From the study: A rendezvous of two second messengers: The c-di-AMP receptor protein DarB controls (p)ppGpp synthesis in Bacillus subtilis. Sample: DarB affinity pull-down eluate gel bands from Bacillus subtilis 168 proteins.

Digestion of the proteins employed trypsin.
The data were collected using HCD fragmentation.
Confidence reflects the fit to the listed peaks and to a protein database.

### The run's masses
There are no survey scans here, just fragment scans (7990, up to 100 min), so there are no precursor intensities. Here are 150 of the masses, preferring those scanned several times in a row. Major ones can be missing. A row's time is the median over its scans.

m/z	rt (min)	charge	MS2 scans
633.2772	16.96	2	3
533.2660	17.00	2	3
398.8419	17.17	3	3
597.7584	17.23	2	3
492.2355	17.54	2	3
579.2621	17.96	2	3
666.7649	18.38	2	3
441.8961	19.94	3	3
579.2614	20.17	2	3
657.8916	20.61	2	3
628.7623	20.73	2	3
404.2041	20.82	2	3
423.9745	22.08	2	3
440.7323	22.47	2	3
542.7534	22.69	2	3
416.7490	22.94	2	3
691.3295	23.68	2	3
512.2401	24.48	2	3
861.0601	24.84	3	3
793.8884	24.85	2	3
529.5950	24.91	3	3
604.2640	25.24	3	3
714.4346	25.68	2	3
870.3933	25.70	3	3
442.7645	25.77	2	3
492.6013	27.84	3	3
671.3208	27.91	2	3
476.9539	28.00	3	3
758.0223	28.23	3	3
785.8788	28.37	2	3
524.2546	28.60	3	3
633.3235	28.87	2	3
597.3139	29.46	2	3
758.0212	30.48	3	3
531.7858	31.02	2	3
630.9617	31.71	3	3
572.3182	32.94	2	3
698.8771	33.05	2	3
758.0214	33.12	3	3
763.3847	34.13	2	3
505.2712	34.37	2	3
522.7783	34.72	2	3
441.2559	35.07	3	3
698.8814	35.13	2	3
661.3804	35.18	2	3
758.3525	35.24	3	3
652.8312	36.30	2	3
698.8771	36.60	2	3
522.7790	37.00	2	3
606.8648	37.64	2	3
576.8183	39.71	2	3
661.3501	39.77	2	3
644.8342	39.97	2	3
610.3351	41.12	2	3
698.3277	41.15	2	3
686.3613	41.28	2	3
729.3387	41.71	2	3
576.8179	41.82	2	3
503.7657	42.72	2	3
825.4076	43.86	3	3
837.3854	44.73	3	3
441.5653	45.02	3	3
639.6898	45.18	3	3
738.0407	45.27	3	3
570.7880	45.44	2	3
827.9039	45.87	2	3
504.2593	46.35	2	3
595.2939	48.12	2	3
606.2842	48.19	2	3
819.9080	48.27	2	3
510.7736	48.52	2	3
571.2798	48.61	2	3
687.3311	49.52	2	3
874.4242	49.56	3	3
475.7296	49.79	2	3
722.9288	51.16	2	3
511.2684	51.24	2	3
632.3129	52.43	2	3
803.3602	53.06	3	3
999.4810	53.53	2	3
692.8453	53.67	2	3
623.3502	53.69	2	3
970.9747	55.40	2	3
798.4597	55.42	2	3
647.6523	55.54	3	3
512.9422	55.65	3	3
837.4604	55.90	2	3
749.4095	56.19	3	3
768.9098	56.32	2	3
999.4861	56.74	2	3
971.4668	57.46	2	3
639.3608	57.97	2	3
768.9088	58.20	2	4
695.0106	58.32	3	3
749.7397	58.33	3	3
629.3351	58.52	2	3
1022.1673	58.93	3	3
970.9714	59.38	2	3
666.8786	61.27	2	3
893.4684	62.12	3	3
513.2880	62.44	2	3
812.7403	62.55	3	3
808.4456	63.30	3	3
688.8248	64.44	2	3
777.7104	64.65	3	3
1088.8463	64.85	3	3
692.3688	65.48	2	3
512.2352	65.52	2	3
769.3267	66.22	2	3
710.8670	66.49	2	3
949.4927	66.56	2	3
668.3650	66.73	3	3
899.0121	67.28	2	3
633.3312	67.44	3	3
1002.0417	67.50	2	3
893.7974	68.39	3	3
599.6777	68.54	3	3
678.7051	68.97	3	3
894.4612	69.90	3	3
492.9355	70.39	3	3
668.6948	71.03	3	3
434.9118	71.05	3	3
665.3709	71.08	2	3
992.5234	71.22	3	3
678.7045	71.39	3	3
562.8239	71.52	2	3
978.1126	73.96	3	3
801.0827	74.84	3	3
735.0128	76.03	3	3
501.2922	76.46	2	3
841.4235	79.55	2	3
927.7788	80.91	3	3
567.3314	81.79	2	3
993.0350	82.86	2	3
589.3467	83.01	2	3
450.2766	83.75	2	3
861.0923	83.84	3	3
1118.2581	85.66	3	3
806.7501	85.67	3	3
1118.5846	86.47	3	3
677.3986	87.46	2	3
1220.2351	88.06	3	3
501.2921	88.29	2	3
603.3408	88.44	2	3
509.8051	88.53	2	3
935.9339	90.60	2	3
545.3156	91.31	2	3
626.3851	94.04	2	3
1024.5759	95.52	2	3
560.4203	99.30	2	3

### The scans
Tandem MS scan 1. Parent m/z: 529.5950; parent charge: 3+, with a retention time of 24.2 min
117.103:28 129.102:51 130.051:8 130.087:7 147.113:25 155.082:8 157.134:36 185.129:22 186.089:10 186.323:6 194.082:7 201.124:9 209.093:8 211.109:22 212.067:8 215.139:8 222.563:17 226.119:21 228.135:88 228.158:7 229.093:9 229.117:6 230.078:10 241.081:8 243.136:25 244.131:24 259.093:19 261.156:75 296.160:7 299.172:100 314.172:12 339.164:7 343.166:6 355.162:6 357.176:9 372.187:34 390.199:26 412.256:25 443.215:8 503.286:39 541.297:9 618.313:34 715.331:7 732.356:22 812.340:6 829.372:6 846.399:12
Interpreted peaks:
147.113,y(1)
261.156,y(2)
390.199,y(3)
503.286,y(4)
618.313,y(5)
732.356,y(6)
846.399,y(7)
228.135,b(2)
299.172,b(3)
412.256,b(4)
541.297,b(5)
129.102,y(1)-H2O
130.087,y(1)-NH3
244.131,y(2)-NH3
372.187,y(3)-H2O
715.331,y(6)-NH3
829.372,y(7)-NH3
211.109,b(2)-NH3
157.134,int AL-CO
185.129,int AL
186.089,int AN
201.124,int DL-CO
215.139,int LE-CO
229.093,int NN
229.117,int DL
230.078,int ND
241.081,int EE-H2O
243.136,int LE
259.093,int EE
296.160,int ALE-H2O
314.172,int ALE
357.176,int LEN
443.215,int ALEE
Proposed peptides: {"VQALEEANNDLENK": 0.99}
Protein: Keratin, type I cytoskeletal 9 (KRT9, P35527, Homo sapiens) (or a close relative), a common contaminant

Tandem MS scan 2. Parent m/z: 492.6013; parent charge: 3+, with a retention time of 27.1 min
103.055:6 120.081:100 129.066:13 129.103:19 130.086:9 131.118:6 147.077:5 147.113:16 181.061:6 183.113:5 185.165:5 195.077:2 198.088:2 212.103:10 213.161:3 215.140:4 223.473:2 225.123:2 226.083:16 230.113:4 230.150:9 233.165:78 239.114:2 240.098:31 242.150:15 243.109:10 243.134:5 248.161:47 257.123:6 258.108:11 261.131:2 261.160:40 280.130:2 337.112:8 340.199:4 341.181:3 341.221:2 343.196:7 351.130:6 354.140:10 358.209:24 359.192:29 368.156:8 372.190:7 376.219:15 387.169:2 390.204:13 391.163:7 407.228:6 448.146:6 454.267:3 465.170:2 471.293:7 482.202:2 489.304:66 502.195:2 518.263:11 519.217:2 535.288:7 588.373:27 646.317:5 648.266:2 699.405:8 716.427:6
Interpreted peaks:
147.113,y(1)
248.161,y(2)
376.219,y(3)
489.304,y(4)
588.373,y(5)
716.427,y(6)
261.160,b(2)
390.204,b(3)
518.263,b(4)
646.317,b(5)
129.103,y(1)-H2O
130.086,y(1)-NH3
230.150,y(2)-H2O
358.209,y(3)-H2O
359.192,y(3)-NH3
471.293,y(4)-H2O
699.405,y(6)-NH3
407.228,y(7)-NH3^2
535.288,y(9)-NH3^2
372.190,b(3)-H2O
233.165,a(2)
185.165,int VL-CO
212.103,int QT-H2O
213.161,int VL
215.140,int LE-CO
225.123,int LE-H2O
230.113,int QT
240.098,int EQ-H2O
242.150,int LQ
243.109,int QN
243.134,int LE
257.123,int QQ
258.108,int EQ
341.221,int QVL
343.196,int LQT
120.081,F immonium
Proposed peptides: {"FLEQQNQVLQTK": 0.99}
Protein: Keratin, type II cytoskeletal 1 (KRT1, P04264, Homo sapiens) (or a close relative), a common contaminant

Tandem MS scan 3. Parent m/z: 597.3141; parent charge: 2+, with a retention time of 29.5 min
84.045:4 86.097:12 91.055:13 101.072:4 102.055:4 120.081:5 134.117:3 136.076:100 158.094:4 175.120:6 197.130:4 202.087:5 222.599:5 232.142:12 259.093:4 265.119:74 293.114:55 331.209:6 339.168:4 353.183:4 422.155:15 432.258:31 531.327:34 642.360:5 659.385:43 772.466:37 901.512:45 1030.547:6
Interpreted peaks:
175.120,y(1)
232.142,y(2)
331.209,y(3)
432.258,y(4)
531.327,y(5)
659.385,y(6)
772.466,y(7)
901.512,y(8)
1030.547,y(9)
293.114,b(2)
422.155,b(3)
158.094,y(1)-NH3
642.360,y(6)-NH3
265.119,a(2)
259.093,int EE
84.045,E-H2O immonium
86.097,L/I immonium
101.072,Q immonium
102.055,E immonium
136.076,Y immonium
Proposed peptides: {"YEELQVTVGR": 0.99}
Protein: Keratin, type II cytoskeletal 2 epidermal (KRT2, P35908, Homo sapiens) (or a close relative), a common contaminant

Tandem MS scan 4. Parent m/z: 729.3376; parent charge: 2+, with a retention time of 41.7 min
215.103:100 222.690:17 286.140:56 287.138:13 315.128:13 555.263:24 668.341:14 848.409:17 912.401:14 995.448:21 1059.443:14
Interpreted peaks:
555.263,y(4)
668.341,y(5)
912.401,y(7)
1059.443,y(8)
215.103,b(2)
286.140,b(3)
848.409,y(7)-CH4SO
995.448,y(8)-CH4SO
Proposed peptides: {"VDALM[Oxidation]DEINFM[Oxidation]K": 0.99}
Protein: Keratin, type II cytoskeletal 5 (KRT5, P13647, Homo sapiens) (or a close relative), a common contaminant

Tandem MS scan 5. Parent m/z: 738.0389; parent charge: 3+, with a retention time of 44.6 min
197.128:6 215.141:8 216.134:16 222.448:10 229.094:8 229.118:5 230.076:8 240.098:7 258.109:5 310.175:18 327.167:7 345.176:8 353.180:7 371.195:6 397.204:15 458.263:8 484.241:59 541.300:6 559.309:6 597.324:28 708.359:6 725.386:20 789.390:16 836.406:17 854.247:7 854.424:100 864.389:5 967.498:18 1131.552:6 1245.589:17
Interpreted peaks:
310.175,y(2)
397.204,y(3)
484.241,y(4)
597.324,y(5)
725.386,y(6)
854.424,y(7)
967.498,y(8)
216.134,b(2)
345.176,b(3)
458.263,b(4)
559.309,b(5)
789.390,b(7)
1131.552,b(10)
1245.589,b(11)
708.359,y(6)-NH3
836.406,y(7)-H2O
327.167,b(3)-H2O
541.300,b(5)-H2O
197.128,int LT-H2O
215.141,int LT
229.094,int NN
229.118,int ID
230.076,int DN
240.098,int EQ-H2O
258.109,int EQ
353.180,int IEQ-H2O
371.195,int IEQ
Proposed peptides: {"SKELTTEIDNNIEQISSYK": 0.99}
Protein: Keratin, type I cytoskeletal 10 (KRT10, P13645, Homo sapiens) (or a close relative), a common contaminant

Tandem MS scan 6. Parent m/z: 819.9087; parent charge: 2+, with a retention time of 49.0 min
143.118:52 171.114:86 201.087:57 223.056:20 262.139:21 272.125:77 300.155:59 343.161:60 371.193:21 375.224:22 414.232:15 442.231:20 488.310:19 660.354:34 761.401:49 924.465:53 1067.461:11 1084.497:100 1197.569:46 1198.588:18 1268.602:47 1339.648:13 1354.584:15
Interpreted peaks:
262.139,y(2)
375.224,y(3)
488.310,y(4)
660.354,y(6)
761.401,y(7)
924.465,y(8)
1084.497,y(9)
1197.569,y(10)
1268.602,y(11)
1339.648,y(12)
171.114,b(2)
300.155,b(3)
371.193,b(4)
442.231,b(5)
1067.461,y(9)-NH3
143.118,a(2)
414.232,a(5)
201.087,int AE
272.125,int AEA
343.161,int AEAA
Proposed peptides: {"VAEAAIC[Carbamidomethyl]YTGDILDK": 0.99}
Protein: Pyruvate carboxylase (pyc, Q9KWU4)

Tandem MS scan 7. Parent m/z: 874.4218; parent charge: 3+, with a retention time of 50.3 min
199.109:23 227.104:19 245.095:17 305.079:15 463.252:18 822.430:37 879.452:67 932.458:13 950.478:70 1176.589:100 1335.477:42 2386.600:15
Interpreted peaks:
463.252,y(5)
822.430,y(8)
879.452,y(9)
1176.589,y(12)
950.478,b(9)
932.458,b(9)-H2O
199.109,int PE-CO
227.104,int PE
245.095,int PM[Oxidation]
Proposed peptides: {"ITSPM[Oxidation]VGTFYASSSPEAGPYVTAGSK": 0.60, "something unlisted": 0.40}
Protein: Biotin carboxyl carrier protein of acetyl-CoA carboxylase (accB, P49786), if the peptide is right

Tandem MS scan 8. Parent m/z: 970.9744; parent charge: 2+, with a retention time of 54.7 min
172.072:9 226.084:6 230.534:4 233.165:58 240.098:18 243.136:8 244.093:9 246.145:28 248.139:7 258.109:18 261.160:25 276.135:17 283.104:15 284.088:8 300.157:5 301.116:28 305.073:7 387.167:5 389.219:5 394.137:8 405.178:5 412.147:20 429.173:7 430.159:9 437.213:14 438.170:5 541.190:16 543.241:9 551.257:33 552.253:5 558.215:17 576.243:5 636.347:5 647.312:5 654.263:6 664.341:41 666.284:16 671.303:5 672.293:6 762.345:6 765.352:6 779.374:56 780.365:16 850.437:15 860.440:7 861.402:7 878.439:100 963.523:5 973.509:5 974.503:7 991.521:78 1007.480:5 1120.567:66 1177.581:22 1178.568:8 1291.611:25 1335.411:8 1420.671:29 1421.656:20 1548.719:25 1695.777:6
Interpreted peaks:
246.145,y(2)
300.157,b(3)
437.213,b(4)
551.257,b(5)
664.341,b(6)
779.374,b(7)
878.439,b(8)
991.521,b(9)
1120.567,b(10)
1177.581,b(11)
1291.611,b(12)
1420.671,b(13)
1548.719,b(14)
1695.777,b(15)
647.312,b(6)-NH3
762.345,b(7)-NH3
860.440,b(8)-H2O
861.402,b(8)-NH3
973.509,b(9)-H2O
974.503,b(9)-NH3
636.347,a(6)
850.437,a(8)
963.523,a(9)
172.072,int GN
226.084,int NE-H2O
233.165,int FI-CO
240.098,int EQ-H2O
243.136,int LE
244.093,int NE
248.139,int QF-CO
258.109,int EQ
261.160,int FI
276.135,int QF
283.104,int EGN-H2O
301.116,int EGN
387.167,int EQF-H2O
389.219,int QFI
405.178,int EQF
429.173,int GNEQ
430.159,int EGNE
438.170,int GEHN
Proposed peptides: {"LGEHNIDVLEGNEQFIN": 0.99}
Protein: Trypsin (P00761, Sus scrofa), a common contaminant

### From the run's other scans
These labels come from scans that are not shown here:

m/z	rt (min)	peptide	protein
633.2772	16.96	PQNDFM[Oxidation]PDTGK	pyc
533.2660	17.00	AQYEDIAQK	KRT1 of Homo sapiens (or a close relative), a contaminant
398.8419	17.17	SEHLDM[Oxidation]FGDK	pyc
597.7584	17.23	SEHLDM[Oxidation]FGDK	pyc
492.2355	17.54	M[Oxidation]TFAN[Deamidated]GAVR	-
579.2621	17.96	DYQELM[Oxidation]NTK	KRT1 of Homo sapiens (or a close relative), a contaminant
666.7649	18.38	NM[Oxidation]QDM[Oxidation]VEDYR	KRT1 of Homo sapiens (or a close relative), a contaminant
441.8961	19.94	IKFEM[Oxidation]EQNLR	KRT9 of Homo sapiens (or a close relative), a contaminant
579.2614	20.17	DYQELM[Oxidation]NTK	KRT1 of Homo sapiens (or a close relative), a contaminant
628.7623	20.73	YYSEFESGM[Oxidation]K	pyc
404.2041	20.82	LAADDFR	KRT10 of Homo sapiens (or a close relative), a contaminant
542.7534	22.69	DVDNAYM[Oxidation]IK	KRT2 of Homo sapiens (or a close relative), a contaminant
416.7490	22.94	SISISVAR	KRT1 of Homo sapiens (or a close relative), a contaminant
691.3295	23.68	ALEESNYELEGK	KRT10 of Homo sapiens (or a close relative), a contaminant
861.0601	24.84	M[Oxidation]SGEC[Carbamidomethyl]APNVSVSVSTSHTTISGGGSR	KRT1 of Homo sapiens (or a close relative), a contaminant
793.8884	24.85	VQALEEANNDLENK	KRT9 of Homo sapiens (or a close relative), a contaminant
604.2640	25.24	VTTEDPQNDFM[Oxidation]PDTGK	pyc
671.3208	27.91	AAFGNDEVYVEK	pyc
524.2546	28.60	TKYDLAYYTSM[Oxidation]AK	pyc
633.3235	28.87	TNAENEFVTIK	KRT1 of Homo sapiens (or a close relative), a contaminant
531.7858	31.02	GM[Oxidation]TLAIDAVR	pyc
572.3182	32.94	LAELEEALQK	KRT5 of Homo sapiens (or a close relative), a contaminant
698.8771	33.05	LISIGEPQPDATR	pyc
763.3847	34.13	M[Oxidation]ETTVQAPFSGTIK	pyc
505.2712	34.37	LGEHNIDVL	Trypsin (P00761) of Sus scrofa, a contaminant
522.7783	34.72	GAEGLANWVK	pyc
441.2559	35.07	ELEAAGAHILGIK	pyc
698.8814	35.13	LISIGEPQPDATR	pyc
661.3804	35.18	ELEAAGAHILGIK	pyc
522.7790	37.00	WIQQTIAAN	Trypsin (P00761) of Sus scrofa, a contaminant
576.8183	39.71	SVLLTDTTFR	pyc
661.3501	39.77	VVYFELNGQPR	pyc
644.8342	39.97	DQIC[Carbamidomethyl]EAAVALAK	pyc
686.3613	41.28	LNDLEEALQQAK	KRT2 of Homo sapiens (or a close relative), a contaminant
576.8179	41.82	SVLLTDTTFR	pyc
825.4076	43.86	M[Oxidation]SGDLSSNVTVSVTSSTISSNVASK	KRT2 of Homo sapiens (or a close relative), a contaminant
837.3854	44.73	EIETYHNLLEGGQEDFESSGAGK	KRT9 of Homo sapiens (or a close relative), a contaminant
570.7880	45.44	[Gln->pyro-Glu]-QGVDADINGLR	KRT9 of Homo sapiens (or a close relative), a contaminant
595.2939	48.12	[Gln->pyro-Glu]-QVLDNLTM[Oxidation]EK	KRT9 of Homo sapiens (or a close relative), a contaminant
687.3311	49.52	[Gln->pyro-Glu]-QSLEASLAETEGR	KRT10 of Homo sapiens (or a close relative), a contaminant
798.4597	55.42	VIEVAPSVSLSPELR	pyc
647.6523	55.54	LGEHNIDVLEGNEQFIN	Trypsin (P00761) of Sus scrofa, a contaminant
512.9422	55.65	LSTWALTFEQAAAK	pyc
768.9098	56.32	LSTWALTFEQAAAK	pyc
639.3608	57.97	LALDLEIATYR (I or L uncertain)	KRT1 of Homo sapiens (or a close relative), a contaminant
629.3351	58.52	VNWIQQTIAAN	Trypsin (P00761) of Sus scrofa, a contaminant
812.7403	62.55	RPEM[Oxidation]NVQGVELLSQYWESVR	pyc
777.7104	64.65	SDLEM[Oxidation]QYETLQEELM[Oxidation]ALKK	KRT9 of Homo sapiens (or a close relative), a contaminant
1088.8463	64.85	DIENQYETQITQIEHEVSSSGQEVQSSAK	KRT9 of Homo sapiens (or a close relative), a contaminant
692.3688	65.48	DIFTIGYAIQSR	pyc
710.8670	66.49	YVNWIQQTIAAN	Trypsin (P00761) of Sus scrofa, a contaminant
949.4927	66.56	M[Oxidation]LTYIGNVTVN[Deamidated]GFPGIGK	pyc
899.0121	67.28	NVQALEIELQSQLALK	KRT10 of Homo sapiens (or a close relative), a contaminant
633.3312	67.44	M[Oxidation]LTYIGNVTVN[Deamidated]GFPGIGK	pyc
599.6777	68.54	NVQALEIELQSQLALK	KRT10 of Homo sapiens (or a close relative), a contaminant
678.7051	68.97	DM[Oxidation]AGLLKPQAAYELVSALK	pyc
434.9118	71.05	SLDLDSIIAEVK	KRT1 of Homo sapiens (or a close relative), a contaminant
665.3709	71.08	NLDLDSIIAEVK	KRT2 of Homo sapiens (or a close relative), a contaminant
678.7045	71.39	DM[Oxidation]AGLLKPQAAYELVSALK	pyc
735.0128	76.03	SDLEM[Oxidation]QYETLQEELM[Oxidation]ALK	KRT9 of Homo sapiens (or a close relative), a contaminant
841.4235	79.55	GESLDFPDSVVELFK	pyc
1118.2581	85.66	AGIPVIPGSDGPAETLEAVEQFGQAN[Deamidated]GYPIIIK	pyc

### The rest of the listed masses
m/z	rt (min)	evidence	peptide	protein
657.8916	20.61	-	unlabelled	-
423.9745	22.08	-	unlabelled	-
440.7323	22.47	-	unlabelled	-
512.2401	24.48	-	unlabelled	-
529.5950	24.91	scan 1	VQALEEANNDLENK	KRT9 of Homo sapiens (or a close relative), a contaminant
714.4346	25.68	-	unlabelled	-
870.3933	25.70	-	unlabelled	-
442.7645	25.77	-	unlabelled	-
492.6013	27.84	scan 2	FLEQQNQVLQTK	KRT1 of Homo sapiens (or a close relative), a contaminant
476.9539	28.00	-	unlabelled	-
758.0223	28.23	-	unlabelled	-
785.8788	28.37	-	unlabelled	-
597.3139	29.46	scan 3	YEELQVTVGR	KRT2 of Homo sapiens (or a close relative), a contaminant
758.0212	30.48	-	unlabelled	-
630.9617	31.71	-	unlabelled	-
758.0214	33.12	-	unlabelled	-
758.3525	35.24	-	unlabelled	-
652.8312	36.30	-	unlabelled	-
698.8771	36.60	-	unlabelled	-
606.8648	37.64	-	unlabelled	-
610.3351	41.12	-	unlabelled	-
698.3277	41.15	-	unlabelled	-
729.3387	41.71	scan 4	VDALM[Oxidation]DEINFM[Oxidation]K	KRT5 of Homo sapiens (or a close relative), a contaminant
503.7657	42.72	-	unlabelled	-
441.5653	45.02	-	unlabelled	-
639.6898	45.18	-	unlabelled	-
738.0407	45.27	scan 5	SKELTTEIDNNIEQISSYK	KRT10 of Homo sapiens (or a close relative), a contaminant
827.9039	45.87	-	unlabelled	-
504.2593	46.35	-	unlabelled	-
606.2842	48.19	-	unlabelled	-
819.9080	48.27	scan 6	VAEAAIC[Carbamidomethyl]YTGDILDK	pyc
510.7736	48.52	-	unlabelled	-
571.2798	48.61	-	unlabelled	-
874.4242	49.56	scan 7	ITSPM[Oxidation]VGTFYASSSPEAGPYVTAGSK (uncertain)	accB, if the peptide is right
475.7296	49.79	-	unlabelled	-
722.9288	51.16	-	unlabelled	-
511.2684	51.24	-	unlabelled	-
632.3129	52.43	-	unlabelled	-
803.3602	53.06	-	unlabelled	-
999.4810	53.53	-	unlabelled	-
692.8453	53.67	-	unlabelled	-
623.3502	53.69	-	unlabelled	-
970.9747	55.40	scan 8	LGEHNIDVLEGNEQFIN	Trypsin (P00761) of Sus scrofa, a contaminant
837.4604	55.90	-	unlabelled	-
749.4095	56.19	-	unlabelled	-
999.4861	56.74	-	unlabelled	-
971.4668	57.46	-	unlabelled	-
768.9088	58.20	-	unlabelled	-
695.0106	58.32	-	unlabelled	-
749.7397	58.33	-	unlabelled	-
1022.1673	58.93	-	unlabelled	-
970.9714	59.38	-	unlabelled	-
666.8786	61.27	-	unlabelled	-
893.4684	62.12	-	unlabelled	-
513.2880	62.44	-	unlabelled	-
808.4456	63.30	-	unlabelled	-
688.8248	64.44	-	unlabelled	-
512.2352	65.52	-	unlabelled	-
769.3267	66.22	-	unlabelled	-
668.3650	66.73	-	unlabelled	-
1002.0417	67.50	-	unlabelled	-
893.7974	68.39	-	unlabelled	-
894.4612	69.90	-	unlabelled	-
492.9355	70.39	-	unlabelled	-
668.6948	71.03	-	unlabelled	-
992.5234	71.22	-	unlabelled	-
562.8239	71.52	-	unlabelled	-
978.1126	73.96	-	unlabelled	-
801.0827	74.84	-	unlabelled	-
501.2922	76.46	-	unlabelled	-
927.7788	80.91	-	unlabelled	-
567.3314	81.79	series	likely an ethoxylated polymer, in a series 44.026 Da apart in neutral mass	-
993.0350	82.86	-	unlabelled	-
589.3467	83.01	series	likely an ethoxylated polymer, in a series 44.026 Da apart in neutral mass	-
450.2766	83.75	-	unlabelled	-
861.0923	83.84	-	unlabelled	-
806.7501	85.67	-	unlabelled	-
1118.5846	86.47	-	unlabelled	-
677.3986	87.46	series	likely an ethoxylated polymer, in a series 44.026 Da apart in neutral mass	-
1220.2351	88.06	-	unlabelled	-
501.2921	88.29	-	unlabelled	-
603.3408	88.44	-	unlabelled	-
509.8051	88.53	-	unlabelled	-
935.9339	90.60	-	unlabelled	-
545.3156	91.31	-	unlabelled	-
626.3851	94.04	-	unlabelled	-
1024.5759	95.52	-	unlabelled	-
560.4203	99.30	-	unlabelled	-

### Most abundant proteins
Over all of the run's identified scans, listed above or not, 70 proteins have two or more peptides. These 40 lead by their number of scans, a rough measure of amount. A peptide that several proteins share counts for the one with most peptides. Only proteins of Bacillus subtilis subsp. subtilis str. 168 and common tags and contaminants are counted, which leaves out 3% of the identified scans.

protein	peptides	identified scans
Pyruvate carboxylase (pyc, Q9KWU4)	81	275
Keratin, type II cytoskeletal 1 (KRT1, P04264, Homo sapiens), a common contaminant	44	171
Keratin, type I cytoskeletal 9 (KRT9, P35527, Homo sapiens), a common contaminant	40	105
Keratin, type I cytoskeletal 10 (KRT10, P13645, Homo sapiens), a common contaminant	41	102
Trypsin (P00761, Sus scrofa), a common contaminant	17	88
Keratin, type II cytoskeletal 2 epidermal (KRT2, P35908, Homo sapiens), a common contaminant	29	53
Keratin, type II cytoskeletal 5 (KRT5, P13647, Homo sapiens), a common contaminant	19	25
Keratin, type I cytoskeletal 14 (KRT14, P02533, Homo sapiens), a common contaminant	19	25
Chaperonin GroEL (groEL, P28598)	15	16
Elongation factor Tu (tuf, P33166)	11	14
Homoserine dehydrogenase (hom, P19582)	11	12
Chaperone protein DnaK (dnaK, P17820)	10	11
Phosphoglycerate kinase (pgk, P40924)	9	9
Small ribosomal subunit protein uS2 (rpsB, P21464)	8	9
Flagellin (hag, P02968)	7	9
Oligopeptide-binding protein OppA (oppA, P24141)	8	8
ATP synthase subunit alpha (atpA, P37808)	8	8
Succinate--CoA ligase [ADP-forming] subunit beta (sucC, P80886)	8	8
Dihydrolipoyllysine-residue acetyltransferase component of pyruvate dehydrogenase complex (pdhC, P21883)	7	7
GTP pyrophosphokinase (relA, O54408)	7	7
D-3-phosphoglycerate dehydrogenase (serA, P35136)	7	7
Isocitrate dehydrogenase [NADP] (icd, P39126)	6	7
Glyceraldehyde-3-phosphate dehydrogenase 1 (gapA, P09124)	6	7
Protein AroA(G) (aroA, P39912)	6	6
Biotin carboxyl carrier protein of acetyl-CoA carboxylase (accB, P49786)	4	6
Cell shape-determining protein Mbl (mbl, P39751)	5	5
Elongation factor G (fusA, P80868)	5	5
Succinate dehydrogenase flavoprotein subunit (sdhA, P08065)	5	5
Foldase protein PrsA (prsA, P24327)	5	5
Desmoglein-1 (DSG1, Q02413, Homo sapiens), a common contaminant	5	5
Beta-lactamase (A0A1U7PGS7)	5	5
Protein RecA (recA, P16971)	4	5
Streptavidin (P22629, Streptomyces avidinii), a common contaminant	4	5
Arginine-binding extracellular protein ArtP (artP, P54535)	4	4
Cell shape-determining protein MreB (mreB, Q01465)	4	4
UTP--glucose-1-phosphate uridylyltransferase (gtaB, Q05852)	4	4
ATP-dependent zinc metalloprotease FtsH (ftsH, P37476)	4	4
Methionine-binding lipoprotein MetQ (metQ, O32167)	4	4
Uncharacterized protein YxkC (yxkC, P94356)	4	4
Small ribosomal subunit protein uS3 (rpsC, P21465)	4	4